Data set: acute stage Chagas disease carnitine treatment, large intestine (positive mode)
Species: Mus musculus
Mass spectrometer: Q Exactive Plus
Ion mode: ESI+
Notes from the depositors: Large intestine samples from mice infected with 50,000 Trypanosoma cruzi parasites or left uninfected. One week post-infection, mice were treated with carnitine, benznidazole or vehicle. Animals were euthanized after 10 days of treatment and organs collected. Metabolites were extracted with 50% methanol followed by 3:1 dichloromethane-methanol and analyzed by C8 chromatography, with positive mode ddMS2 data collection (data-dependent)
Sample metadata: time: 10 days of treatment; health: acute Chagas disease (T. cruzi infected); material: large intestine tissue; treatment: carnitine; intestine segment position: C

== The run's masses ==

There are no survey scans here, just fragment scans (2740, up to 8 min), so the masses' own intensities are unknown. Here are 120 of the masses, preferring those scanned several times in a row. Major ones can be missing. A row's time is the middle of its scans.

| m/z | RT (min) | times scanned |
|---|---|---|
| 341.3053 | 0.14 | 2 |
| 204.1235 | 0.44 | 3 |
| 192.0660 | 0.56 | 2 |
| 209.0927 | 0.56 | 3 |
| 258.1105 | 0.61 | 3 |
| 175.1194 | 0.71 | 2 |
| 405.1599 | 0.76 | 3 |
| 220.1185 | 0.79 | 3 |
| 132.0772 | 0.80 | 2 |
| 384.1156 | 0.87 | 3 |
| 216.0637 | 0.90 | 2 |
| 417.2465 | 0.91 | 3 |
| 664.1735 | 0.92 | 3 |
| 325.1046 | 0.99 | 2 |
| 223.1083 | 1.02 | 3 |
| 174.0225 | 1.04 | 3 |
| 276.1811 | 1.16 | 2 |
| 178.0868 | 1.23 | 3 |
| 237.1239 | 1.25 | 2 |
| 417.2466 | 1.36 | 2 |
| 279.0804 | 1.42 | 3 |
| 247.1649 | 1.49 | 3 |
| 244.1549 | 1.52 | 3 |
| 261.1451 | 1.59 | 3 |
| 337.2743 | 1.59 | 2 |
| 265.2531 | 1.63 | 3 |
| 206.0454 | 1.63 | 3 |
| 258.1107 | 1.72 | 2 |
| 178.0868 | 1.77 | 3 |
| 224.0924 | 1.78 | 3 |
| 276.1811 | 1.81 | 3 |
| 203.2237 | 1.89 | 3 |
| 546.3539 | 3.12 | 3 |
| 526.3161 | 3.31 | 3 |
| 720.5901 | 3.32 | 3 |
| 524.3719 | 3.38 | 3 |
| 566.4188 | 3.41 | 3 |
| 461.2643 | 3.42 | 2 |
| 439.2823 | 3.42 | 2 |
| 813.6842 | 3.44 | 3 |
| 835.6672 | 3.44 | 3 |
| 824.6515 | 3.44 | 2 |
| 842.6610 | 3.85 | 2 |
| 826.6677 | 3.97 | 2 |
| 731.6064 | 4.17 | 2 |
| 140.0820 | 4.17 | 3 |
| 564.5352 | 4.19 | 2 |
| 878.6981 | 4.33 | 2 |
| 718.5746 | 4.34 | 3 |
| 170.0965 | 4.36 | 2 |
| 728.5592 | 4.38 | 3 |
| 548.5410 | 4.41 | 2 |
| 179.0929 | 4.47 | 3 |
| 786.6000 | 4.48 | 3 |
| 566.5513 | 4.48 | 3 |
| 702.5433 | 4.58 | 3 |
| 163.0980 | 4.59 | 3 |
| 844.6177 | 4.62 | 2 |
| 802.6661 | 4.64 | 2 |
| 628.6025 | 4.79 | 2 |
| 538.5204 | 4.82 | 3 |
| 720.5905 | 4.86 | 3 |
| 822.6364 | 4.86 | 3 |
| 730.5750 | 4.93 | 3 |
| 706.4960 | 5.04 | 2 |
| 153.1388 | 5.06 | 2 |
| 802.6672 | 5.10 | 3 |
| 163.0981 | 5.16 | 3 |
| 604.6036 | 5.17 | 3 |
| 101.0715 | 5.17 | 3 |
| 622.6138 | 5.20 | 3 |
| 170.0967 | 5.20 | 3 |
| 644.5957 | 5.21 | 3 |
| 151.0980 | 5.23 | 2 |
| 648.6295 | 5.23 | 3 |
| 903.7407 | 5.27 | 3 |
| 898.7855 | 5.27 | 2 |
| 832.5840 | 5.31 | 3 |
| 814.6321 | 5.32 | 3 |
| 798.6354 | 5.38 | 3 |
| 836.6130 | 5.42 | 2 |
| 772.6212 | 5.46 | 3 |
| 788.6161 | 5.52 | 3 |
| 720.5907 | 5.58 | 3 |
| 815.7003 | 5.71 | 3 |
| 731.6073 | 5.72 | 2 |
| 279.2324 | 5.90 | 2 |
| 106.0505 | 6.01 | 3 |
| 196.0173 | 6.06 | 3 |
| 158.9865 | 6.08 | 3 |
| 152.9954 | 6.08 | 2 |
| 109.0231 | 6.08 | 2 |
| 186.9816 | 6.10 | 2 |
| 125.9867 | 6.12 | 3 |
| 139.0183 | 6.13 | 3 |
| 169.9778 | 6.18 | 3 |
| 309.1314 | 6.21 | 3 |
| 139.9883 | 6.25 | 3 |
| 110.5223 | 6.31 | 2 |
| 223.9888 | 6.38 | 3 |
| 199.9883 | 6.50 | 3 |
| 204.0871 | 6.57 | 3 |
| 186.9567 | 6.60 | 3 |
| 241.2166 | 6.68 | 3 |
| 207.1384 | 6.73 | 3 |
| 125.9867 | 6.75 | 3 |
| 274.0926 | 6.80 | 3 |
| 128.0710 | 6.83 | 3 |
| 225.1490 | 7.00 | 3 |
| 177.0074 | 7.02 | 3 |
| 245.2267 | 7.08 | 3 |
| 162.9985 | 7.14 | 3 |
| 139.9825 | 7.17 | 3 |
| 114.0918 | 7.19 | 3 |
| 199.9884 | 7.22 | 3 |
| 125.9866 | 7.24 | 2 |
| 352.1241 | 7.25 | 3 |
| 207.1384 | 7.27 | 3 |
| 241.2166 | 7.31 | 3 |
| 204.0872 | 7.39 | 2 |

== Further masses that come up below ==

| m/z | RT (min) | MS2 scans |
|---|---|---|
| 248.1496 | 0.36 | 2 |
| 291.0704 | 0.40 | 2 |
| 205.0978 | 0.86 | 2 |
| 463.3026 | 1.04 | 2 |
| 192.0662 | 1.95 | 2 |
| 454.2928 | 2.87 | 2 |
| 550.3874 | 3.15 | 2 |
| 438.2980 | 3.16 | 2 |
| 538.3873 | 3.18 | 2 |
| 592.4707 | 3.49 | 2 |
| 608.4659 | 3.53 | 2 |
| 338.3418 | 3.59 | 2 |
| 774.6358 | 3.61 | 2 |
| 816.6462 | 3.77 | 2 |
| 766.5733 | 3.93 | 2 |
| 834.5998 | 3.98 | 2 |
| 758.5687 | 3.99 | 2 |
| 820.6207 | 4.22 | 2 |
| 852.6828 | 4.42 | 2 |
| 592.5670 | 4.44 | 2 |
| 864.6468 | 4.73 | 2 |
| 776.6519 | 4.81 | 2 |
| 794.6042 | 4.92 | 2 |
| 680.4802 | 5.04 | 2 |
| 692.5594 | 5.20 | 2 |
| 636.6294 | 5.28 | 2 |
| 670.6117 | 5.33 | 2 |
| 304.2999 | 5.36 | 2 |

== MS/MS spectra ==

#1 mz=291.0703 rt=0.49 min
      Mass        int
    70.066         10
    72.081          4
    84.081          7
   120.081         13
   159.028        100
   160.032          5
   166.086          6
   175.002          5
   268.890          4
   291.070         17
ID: [M+Na]+ of C10H12N4O5, probably Inosine, O=c1nc[nH]c2c1ncn2C1OC(CO)C(O)C1O. Class: Purine nucleosides.
Ranked candidates for C10H12N4O5 [M+Na]+: Inosine, O=c1nc[nH]c2c1ncn2C1OC(CO)C(O)C1O (82%); none of these (18%)
Fragment ions: 70.066 C4H8N+; 72.081 C4H10N+; 84.081 C5H10N+; 120.081 C8H10N+; 159.028 C5H4N4NaO+; 166.086 C9H12NO2+; 175.002 C7H4NaO4+; 291.070 C10H12N4NaO5+ precursor

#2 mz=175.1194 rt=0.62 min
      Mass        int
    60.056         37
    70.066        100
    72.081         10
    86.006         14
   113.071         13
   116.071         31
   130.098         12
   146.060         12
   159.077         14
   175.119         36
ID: [M+H]+ of C6H14N4O2, probably Arginine, NC(N)=NCCCC(N)C(=O)O. Class: Carboxylic acids and derivatives.
Ranked candidates for C6H14N4O2 [M+H]+: Arginine, NC(N)=NCCCC(N)C(=O)O (87%); none of these (13%)
Fragment ions: 70.066 C4H8N+; 72.081 C4H10N+; 113.071 C5H9N2O+; 116.071 C5H10NO2+; 130.098 C5H12N3O+; 175.119 C6H15N4O2+ precursor

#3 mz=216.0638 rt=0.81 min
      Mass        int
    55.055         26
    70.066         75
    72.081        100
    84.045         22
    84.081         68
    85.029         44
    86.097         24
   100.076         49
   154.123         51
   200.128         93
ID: [M+H]+ of C5H14NO6P; best candidate, uncertain: glycerol-3-phosphoethanolamine, NCCOP(=O)(O)OCC(O)CO. This spectrum alone may not be enough to confirm it.
Ranked candidates for C5H14NO6P [M+H]+: glycerol-3-phosphoethanolamine, NCCOP(=O)(O)OCC(O)CO (53%); none of these (47%)
Fragment ions: 55.055 C4H7+; 70.066 C4H8N+; 72.081 C4H10N+; 84.045 C4H6NO+; 84.081 C5H10N+; 85.029 C4H5O2+; 86.097 C5H12N+; 100.076 C5H10NO+

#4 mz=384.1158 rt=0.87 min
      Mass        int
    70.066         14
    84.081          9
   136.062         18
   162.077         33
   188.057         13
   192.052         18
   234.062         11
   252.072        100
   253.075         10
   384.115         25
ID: [M+H]+ of C14H17N5O8. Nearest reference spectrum S-N6-succinyladenosine, OCC1OC(n2cnc3c(NC(CC(=O)O)C(=O)O)ncnc32)C(O)C1O; the fit is partial, so an isomer is as likely.

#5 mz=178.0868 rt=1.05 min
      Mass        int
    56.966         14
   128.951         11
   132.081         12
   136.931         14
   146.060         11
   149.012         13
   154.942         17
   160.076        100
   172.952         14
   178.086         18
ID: [M+H]+ of C10H11NO2, probably 5-Hydroxytryptophol, OCCc1c[nH]c2ccc(O)cc12. Class: Indoles and derivatives.
Ranked candidates for C10H11NO2 [M+H]+: 5-Hydroxytryptophol, OCCc1c[nH]c2ccc(O)cc12 (86%); none of these (14%)
Fragment ions: 132.081 C9H10N+; 146.060 C9H8NO+; 160.076 C10H10NO+; 178.086 C10H12NO2+ precursor

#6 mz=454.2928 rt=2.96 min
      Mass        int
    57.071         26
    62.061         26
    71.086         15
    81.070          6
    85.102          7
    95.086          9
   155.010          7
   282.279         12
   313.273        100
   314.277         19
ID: Fragments are those of a lysophosphatidylethanolamine. Mass fits LPE 16:0, C21H44NO7P, as [M+H]+.
Fragment ions: 57.071 C4H9+; 62.061 C2H8NO+; 71.086 C5H11+; 81.070 C6H9+; 85.102 C6H13+; 95.086 C7H11+; 155.010 C3H8O5P+; 282.279 C18H36NO+; 313.273 C19H37O3+

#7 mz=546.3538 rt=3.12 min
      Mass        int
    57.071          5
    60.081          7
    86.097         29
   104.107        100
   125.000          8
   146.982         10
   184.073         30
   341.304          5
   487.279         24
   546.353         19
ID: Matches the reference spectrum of LPC 18:0: C26H54NO7P, ion [M+Na]+. (lysophosphatidylcholine).
Fragment ions: 57.071 C4H9+; 60.081 C3H10N+; 86.097 C5H12N+; 104.107 C5H14NO+; 146.982 C2H5NaO4P+; 341.304 C21H41O3+; 487.279 C23H45NaO7P+; 546.353 C26H54NNaO7P+ precursor

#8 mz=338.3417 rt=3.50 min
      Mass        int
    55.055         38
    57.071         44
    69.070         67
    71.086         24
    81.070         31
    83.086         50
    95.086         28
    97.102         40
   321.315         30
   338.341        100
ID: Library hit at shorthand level: FA 22:1 amide | C22H43NO | [M+H]+. (fatty acid amide).
Fragment ions: 55.055 C4H7+; 57.071 C4H9+; 69.070 C5H9+; 71.086 C5H11+; 81.070 C6H9+; 83.086 C6H11+; 95.086 C7H11+; 97.102 C7H13+; 321.315 C22H41O+; 338.341 C22H44NO+ precursor

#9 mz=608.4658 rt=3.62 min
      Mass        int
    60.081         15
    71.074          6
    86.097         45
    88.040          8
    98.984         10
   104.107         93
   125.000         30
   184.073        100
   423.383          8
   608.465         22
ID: LPC 24:0, C32H66NO7P, [M+H]+; lysophosphatidylcholine by its class-specific fragments. Branching and the place of the chain on the backbone are not determined.
Fragment ions: 60.081 C3H10N+; 86.097 C5H12N+; 88.040 C3H6NO2+; 98.984 H4O4P+; 104.107 C5H14NO+; 125.000 C2H6O4P+; 184.073 C5H15NO4P+; 423.383 C27H51O3+; 608.465 C32H67NO7P+ precursor

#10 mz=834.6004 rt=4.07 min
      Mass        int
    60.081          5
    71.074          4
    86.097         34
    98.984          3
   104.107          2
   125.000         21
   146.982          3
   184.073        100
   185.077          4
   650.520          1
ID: Lipid PC 40:6 (C48H84NO8P, [M+H]+); chains and positions are not fixed.
Fragment ions: 60.081 C3H10N+; 86.097 C5H12N+; 125.000 C2H6O4P+; 184.073 C5H15NO4P+

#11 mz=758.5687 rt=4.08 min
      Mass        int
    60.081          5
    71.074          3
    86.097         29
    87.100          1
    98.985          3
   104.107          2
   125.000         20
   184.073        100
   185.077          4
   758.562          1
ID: Lipid: PC 34:2 (C42H80NO8P, [M+H]+). Sum composition; the individual chains are not resolved.
Fragment ions: 60.081 C3H10N+; 86.097 C5H12N+; 125.000 C2H6O4P+; 184.073 C5H15NO4P+

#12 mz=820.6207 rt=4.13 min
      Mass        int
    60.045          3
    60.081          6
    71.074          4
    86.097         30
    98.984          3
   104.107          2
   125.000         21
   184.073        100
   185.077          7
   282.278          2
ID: [M+H]+ of PC O-40:6, C48H86NO7P (rule-based lipid annotation).
Fragment ions: 60.081 C3H10N+; 86.097 C5H12N+; 125.000 C2H6O4P+; 184.073 C5H15NO4P+

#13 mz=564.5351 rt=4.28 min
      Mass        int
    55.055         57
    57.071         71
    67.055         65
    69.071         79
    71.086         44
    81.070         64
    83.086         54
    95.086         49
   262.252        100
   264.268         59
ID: ceramide; Cer 36:2;O2; C36H69NO3; [M+H]+.
Fragment ions: 55.055 C4H7+; 57.071 C4H9+; 67.055 C5H7+; 69.071 C5H9+; 71.086 C5H11+; 81.070 C6H9+; 83.086 C6H11+; 95.086 C7H11+; 262.252 C18H32N+; 264.268 C18H34N+

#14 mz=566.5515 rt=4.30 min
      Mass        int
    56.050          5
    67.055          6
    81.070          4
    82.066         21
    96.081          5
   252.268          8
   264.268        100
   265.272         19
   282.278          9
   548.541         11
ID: ceramide; Cer 18:1;O2/18:0; C36H71NO3; [M+H]+. Double-bond positions are not determined.
Fragment ions: 56.050 C3H6N+; 67.055 C5H7+; 81.070 C6H9+; 82.066 C5H8N+; 96.081 C6H10N+; 252.268 C17H34N+; 264.268 C18H34N+; 282.278 C18H36NO+; 548.541 C36H70NO2+

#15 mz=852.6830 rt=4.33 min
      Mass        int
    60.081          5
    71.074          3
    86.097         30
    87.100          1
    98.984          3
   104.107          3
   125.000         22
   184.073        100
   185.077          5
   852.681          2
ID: ether phosphatidylcholine; PC O-42:4; C50H94NO7P; [M+H]+. Sum composition; the individual chains are not resolved.
Fragment ions: 60.081 C3H10N+; 86.097 C5H12N+; 125.000 C2H6O4P+; 184.073 C5H15NO4P+; 852.681 C50H95NO7P+ precursor

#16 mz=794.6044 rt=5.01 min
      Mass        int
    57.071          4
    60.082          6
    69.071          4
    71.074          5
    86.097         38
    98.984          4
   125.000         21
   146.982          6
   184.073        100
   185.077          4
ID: Lipid PC O-38:5 (C46H84NO7P, [M+H]+); chains and positions are not fixed.
Fragment ions: 57.071 C4H9+; 60.082 C3H10N+; 86.097 C5H12N+; 125.000 C2H6O4P+; 184.073 C5H15NO4P+

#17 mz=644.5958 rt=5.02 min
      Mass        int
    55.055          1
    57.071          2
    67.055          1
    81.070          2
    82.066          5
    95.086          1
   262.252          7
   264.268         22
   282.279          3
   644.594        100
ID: A weak lead: Cer 40:1;O2, C40H79NO3, [M+Na]+.
Fragment ions: 55.055 C4H7+; 57.071 C4H9+; 67.055 C5H7+; 81.070 C6H9+; 82.066 C5H8N+; 95.086 C7H11+; 282.279 C18H36NO+; 644.594 C40H79NNaO3+ precursor

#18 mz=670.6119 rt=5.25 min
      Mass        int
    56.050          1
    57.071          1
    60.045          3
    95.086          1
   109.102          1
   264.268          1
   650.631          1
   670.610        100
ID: Lipid Cer 42:2;O2 (C42H81NO3, [M+Na]+); chains and positions are not fixed. Another ion of the same compound would help confirm this.
Fragment ions: 56.050 C3H6N+; 57.071 C4H9+; 60.045 C2H6NO+; 95.086 C7H11+; 109.102 C8H13+; 670.610 C42H81NNaO3+ precursor

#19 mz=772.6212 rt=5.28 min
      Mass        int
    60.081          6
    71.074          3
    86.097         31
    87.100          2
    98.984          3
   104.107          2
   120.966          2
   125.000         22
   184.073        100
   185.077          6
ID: ether phosphatidylcholine; PC O-36:2; C44H86NO7P; [M+H]+.
Fragment ions: 60.081 C3H10N+; 86.097 C5H12N+; 125.000 C2H6O4P+; 184.073 C5H15NO4P+

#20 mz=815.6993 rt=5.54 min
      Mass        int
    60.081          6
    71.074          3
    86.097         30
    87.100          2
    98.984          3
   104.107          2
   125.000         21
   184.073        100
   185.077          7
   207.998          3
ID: Lipid: SM 42:1;O2 (C47H95N2O6P, [M+H]+).
Fragment ions: 60.081 C3H10N+; 86.097 C5H12N+; 125.000 C2H6O4P+; 184.073 C5H15NO4P+

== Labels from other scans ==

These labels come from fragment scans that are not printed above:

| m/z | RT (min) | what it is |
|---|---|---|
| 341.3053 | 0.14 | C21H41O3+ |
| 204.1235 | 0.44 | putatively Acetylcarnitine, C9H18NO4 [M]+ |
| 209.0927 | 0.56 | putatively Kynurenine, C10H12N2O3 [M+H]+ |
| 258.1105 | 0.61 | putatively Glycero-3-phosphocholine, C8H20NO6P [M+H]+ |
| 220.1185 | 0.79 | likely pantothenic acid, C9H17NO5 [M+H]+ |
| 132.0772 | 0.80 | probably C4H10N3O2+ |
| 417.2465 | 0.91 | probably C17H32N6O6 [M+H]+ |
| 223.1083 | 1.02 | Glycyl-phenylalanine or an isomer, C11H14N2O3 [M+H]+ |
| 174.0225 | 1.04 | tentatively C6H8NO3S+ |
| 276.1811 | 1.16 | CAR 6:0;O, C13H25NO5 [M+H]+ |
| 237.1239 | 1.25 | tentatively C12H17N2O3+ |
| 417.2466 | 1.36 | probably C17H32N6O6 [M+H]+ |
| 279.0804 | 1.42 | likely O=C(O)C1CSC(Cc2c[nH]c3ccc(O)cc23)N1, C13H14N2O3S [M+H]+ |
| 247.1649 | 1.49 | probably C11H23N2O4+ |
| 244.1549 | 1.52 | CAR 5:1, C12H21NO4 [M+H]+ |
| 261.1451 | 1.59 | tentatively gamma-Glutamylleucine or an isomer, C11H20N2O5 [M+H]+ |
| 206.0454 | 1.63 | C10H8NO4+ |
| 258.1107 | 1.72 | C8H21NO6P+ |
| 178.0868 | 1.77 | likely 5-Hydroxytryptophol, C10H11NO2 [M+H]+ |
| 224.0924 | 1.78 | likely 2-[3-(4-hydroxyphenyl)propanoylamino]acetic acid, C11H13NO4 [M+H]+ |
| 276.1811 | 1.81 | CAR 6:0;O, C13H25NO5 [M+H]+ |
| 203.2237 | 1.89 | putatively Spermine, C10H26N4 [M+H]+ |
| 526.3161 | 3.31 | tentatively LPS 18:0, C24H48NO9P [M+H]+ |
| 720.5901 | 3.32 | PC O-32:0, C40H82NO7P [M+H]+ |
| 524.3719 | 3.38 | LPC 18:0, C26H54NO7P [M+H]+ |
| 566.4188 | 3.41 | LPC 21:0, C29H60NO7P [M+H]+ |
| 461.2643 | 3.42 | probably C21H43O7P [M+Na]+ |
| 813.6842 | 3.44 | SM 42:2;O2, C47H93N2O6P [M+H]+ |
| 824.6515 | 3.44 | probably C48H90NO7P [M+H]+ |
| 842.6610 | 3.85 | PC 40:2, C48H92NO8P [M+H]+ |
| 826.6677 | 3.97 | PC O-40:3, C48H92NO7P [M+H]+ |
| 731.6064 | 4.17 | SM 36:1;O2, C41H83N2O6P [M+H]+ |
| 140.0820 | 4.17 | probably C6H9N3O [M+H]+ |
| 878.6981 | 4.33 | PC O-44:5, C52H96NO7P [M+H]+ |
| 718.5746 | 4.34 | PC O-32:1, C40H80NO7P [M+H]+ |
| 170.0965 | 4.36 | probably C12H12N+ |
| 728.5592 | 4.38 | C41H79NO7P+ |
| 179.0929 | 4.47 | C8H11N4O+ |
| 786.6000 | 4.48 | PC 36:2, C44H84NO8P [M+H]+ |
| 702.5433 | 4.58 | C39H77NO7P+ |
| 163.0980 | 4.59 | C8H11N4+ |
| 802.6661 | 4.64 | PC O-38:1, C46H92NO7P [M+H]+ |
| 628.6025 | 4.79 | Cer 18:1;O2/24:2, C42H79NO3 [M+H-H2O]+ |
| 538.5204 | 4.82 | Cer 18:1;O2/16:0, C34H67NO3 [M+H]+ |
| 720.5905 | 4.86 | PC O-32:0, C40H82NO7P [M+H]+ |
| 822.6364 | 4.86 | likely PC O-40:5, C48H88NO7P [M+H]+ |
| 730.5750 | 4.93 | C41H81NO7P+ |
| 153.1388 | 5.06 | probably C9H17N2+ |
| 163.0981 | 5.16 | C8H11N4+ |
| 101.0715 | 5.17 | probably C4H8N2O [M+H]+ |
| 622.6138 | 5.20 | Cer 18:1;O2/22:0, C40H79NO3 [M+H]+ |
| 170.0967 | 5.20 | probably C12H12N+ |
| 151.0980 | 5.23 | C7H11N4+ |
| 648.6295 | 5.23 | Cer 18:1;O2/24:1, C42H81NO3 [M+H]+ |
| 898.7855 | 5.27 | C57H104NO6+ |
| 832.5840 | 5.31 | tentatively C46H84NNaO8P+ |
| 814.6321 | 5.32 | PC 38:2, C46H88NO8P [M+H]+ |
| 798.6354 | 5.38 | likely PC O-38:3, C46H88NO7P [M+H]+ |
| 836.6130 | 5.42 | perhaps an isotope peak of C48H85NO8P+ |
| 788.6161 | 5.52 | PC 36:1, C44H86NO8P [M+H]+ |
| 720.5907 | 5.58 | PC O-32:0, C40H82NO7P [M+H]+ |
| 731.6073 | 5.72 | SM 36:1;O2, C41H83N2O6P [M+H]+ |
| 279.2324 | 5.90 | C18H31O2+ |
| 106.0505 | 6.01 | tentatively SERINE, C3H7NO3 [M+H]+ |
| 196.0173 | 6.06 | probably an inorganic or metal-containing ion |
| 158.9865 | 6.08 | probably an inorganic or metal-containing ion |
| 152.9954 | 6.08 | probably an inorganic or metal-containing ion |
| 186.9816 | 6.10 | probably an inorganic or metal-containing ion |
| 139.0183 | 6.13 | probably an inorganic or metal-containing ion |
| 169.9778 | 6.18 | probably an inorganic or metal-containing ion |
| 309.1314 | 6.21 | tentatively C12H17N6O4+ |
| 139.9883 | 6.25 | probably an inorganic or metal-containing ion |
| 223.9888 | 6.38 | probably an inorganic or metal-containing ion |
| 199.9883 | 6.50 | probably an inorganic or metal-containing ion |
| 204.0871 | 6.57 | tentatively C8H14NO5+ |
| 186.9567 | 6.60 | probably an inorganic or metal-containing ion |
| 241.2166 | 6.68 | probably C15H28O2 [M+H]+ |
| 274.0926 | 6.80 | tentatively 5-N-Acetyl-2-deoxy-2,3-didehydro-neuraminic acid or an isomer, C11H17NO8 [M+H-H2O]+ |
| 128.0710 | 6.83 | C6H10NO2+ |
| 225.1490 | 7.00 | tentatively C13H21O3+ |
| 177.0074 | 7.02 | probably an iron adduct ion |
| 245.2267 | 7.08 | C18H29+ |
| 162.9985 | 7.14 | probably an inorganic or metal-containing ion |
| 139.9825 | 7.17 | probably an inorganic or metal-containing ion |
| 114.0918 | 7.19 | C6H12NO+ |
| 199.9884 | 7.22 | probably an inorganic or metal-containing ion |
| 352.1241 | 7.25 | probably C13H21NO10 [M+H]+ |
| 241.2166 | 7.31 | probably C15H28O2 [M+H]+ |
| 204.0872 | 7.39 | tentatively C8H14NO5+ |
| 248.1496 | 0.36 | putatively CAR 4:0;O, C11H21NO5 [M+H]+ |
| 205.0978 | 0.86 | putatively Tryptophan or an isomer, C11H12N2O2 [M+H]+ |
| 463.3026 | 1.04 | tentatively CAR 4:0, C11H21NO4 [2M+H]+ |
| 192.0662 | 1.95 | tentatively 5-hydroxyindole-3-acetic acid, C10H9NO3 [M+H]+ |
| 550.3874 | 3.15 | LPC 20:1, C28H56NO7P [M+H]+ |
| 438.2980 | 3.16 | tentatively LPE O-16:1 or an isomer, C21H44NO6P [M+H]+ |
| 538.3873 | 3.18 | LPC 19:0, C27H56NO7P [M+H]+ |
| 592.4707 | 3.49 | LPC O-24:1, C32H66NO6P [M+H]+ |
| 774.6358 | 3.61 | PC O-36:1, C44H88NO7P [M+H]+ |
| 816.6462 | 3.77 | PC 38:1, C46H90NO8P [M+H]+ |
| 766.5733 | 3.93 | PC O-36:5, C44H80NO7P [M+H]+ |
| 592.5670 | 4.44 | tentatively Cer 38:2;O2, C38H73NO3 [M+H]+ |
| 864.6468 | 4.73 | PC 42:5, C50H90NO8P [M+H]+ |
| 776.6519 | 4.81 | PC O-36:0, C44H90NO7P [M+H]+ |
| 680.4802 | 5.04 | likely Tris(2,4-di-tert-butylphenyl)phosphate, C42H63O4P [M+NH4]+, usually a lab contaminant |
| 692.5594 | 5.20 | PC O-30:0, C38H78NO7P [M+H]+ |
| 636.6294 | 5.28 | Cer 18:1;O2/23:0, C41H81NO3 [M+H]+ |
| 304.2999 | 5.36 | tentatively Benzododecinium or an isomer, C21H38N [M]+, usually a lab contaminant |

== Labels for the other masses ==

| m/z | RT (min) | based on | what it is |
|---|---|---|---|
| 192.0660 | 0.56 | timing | probably [M+H-NH3]+ of the molecule that gives 209.0927 (putatively Kynurenine) |
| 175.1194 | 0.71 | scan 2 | likely Arginine, C6H14N4O2 [M+H]+ |
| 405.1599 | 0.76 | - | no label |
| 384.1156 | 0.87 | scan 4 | tentatively S-N6-succinyladenosine or an isomer, C14H17N5O8 [M+H]+ |
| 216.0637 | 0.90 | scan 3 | tentatively glycerol-3-phosphoethanolamine, C5H14NO6P [M+H]+ |
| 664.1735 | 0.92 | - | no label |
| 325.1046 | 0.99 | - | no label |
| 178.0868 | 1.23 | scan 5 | likely 5-Hydroxytryptophol, C10H11NO2 [M+H]+ |
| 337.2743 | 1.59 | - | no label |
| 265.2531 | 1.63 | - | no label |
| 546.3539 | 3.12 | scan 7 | putatively LPC 18:0, C26H54NO7P [M+Na]+ |
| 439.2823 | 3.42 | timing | probably [M+H]+ of the molecule that gives 461.2643 (C21H43O7P) |
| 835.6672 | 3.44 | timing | probably [M+Na]+ of the molecule that gives 813.6842 (SM 42:2;O2) |
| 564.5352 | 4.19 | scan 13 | Cer 36:2;O2, C36H69NO3 [M+H]+ |
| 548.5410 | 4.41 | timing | probably [M+H-H2O]+ of the molecule that gives 566.5513 (Cer 18:1;O2/18:0) |
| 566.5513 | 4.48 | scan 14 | Cer 18:1;O2/18:0, C36H71NO3 [M+H]+ |
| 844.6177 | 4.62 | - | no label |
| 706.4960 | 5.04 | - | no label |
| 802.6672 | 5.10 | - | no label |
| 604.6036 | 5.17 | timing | probably [M+H-H2O]+ of the molecule that gives 622.6138 (Cer 18:1;O2/22:0) |
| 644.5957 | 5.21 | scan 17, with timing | probably [M+Na]+ of the molecule that gives 622.6138 (Cer 18:1;O2/22:0) |
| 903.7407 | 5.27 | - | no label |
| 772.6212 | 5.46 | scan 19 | PC O-36:2, C44H86NO7P [M+H]+ |
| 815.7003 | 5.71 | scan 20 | SM 42:1;O2, C47H95N2O6P [M+H]+ |
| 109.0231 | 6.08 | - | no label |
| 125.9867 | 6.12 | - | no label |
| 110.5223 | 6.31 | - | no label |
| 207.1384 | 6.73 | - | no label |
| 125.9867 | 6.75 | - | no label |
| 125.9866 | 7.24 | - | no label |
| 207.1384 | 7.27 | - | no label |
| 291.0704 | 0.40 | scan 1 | likely Inosine, C10H12N4O5 [M+Na]+ |
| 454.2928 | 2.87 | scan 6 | LPE 16:0, C21H44NO7P [M+H]+ |
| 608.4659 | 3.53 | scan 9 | LPC 24:0, C32H66NO7P [M+H]+ |
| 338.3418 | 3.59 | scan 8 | putatively FA 22:1 amide, C22H43NO [M+H]+, usually a lab contaminant |
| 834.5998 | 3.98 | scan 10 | PC 40:6, C48H84NO8P [M+H]+ |
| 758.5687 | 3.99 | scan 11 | PC 34:2, C42H80NO8P [M+H]+ |
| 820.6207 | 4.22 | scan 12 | PC O-40:6, C48H86NO7P [M+H]+ |
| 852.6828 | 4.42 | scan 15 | PC O-42:4, C50H94NO7P [M+H]+ |
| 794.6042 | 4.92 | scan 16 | PC O-38:5, C46H84NO7P [M+H]+ |
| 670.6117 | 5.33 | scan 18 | likely Cer 42:2;O2, C42H81NO3 [M+Na]+ |

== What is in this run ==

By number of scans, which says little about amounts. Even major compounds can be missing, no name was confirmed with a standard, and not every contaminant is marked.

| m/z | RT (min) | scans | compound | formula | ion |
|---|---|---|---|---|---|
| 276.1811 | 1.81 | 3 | CAR 6:0;O | C13H25NO5 | [M+H]+ |
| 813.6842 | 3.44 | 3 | SM 42:2;O2 | C47H93N2O6P | [M+H]+ |
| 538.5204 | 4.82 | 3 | Cer 18:1;O2/16:0 | C34H67NO3 | [M+H]+ |
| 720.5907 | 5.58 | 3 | PC O-32:0 | C40H82NO7P | [M+H]+ |
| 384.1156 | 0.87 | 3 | tentatively S-N6-succinyladenosine or an isomer | C14H17N5O8 | [M+H]+ |
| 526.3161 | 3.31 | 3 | tentatively LPS 18:0 | C24H48NO9P | [M+H]+ |
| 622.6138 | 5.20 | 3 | Cer 18:1;O2/22:0 | C40H79NO3 | [M+H]+ |
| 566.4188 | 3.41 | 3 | LPC 21:0 | C29H60NO7P | [M+H]+ |
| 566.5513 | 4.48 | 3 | Cer 18:1;O2/18:0 | C36H71NO3 | [M+H]+ |
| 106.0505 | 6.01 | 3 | tentatively SERINE | C3H7NO3 | [M+H]+ |
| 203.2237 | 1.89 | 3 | putatively Spermine | C10H26N4 | [M+H]+ |
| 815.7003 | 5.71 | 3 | SM 42:1;O2 | C47H95N2O6P | [M+H]+ |
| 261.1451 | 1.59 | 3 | tentatively gamma-Glutamylleucine or an isomer | C11H20N2O5 | [M+H]+ |
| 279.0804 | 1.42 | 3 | likely O=C(O)C1CSC(Cc2c[nH]c3ccc(O)cc23)N1 | C13H14N2O3S | [M+H]+ |
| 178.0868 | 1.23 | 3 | likely 5-Hydroxytryptophol | C10H11NO2 | [M+H]+ |
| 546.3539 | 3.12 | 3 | putatively LPC 18:0 | C26H54NO7P | [M+Na]+ |
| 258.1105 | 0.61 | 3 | putatively Glycero-3-phosphocholine | C8H20NO6P | [M+H]+ |
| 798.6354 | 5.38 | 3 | likely PC O-38:3 | C46H88NO7P | [M+H]+ |
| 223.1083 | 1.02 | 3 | Glycyl-phenylalanine or an isomer | C11H14N2O3 | [M+H]+ |
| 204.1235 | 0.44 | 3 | putatively Acetylcarnitine | C9H18NO4 | [M]+ |
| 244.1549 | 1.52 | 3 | CAR 5:1 | C12H21NO4 | [M+H]+ |
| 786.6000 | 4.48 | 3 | PC 36:2 | C44H84NO8P | [M+H]+ |
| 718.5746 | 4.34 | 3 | PC O-32:1 | C40H80NO7P | [M+H]+ |
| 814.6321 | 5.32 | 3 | PC 38:2 | C46H88NO8P | [M+H]+ |
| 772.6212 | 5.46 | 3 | PC O-36:2 | C44H86NO7P | [M+H]+ |
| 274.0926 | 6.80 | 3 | tentatively 5-N-Acetyl-2-deoxy-2,3-didehydro-neuraminic acid or an isomer | C11H17NO8 | [M+H-H2O]+ |
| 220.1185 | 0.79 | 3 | likely pantothenic acid | C9H17NO5 | [M+H]+ |
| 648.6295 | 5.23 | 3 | Cer 18:1;O2/24:1 | C42H81NO3 | [M+H]+ |
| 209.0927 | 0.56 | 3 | putatively Kynurenine | C10H12N2O3 | [M+H]+ |
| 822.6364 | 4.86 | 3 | likely PC O-40:5 | C48H88NO7P | [M+H]+ |
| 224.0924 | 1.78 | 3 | likely 2-[3-(4-hydroxyphenyl)propanoylamino]acetic acid | C11H13NO4 | [M+H]+ |
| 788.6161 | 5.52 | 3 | PC 36:1 | C44H86NO8P | [M+H]+ |
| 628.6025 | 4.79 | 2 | Cer 18:1;O2/24:2 | C42H79NO3 | [M+H-H2O]+ |
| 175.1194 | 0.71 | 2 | likely Arginine | C6H14N4O2 | [M+H]+ |
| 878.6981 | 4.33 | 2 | PC O-44:5 | C52H96NO7P | [M+H]+ |
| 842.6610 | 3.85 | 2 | PC 40:2 | C48H92NO8P | [M+H]+ |
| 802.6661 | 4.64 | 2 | PC O-38:1 | C46H92NO7P | [M+H]+ |
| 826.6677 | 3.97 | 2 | PC O-40:3 | C48H92NO7P | [M+H]+ |
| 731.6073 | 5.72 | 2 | SM 36:1;O2 | C41H83N2O6P | [M+H]+ |
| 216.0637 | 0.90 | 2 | tentatively glycerol-3-phosphoethanolamine | C5H14NO6P | [M+H]+ |
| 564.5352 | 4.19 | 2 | Cer 36:2;O2 | C36H69NO3 | [M+H]+ |
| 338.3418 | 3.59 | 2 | putatively FA 22:1 amide, usually a lab contaminant | C22H43NO | [M+H]+ |
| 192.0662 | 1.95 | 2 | tentatively 5-hydroxyindole-3-acetic acid | C10H9NO3 | [M+H]+ |
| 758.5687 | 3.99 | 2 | PC 34:2 | C42H80NO8P | [M+H]+ |
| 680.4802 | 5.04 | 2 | likely Tris(2,4-di-tert-butylphenyl)phosphate, usually a lab contaminant | C42H63O4P | [M+NH4]+ |
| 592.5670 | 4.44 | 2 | tentatively Cer 38:2;O2 | C38H73NO3 | [M+H]+ |
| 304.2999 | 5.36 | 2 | tentatively Benzododecinium or an isomer, usually a lab contaminant | C21H38N | [M]+ |
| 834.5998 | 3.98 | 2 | PC 40:6 | C48H84NO8P | [M+H]+ |
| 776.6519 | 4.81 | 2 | PC O-36:0 | C44H90NO7P | [M+H]+ |
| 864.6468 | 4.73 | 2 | PC 42:5 | C50H90NO8P | [M+H]+ |
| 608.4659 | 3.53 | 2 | LPC 24:0 | C32H66NO7P | [M+H]+ |
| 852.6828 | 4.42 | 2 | PC O-42:4 | C50H94NO7P | [M+H]+ |
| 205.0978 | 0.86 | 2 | putatively Tryptophan or an isomer | C11H12N2O2 | [M+H]+ |
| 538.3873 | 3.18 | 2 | LPC 19:0 | C27H56NO7P | [M+H]+ |
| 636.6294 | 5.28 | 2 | Cer 18:1;O2/23:0 | C41H81NO3 | [M+H]+ |
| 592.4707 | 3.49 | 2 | LPC O-24:1 | C32H66NO6P | [M+H]+ |
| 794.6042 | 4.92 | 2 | PC O-38:5 | C46H84NO7P | [M+H]+ |
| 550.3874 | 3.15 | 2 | LPC 20:1 | C28H56NO7P | [M+H]+ |
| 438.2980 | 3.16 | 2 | tentatively LPE O-16:1 or an isomer | C21H44NO6P | [M+H]+ |
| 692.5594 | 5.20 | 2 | PC O-30:0 | C38H78NO7P | [M+H]+ |
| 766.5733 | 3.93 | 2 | PC O-36:5 | C44H80NO7P | [M+H]+ |
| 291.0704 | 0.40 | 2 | likely Inosine | C10H12N4O5 | [M+Na]+ |
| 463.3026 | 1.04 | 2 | tentatively CAR 4:0 | C11H21NO4 | [2M+H]+ |
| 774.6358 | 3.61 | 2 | PC O-36:1 | C44H88NO7P | [M+H]+ |
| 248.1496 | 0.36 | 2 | putatively CAR 4:0;O | C11H21NO5 | [M+H]+ |
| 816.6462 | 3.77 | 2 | PC 38:1 | C46H90NO8P | [M+H]+ |
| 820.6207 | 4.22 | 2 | PC O-40:6 | C48H86NO7P | [M+H]+ |
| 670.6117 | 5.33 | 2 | likely Cer 42:2;O2 | C42H81NO3 | [M+Na]+ |
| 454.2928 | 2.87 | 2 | LPE 16:0 | C21H44NO7P | [M+H]+ |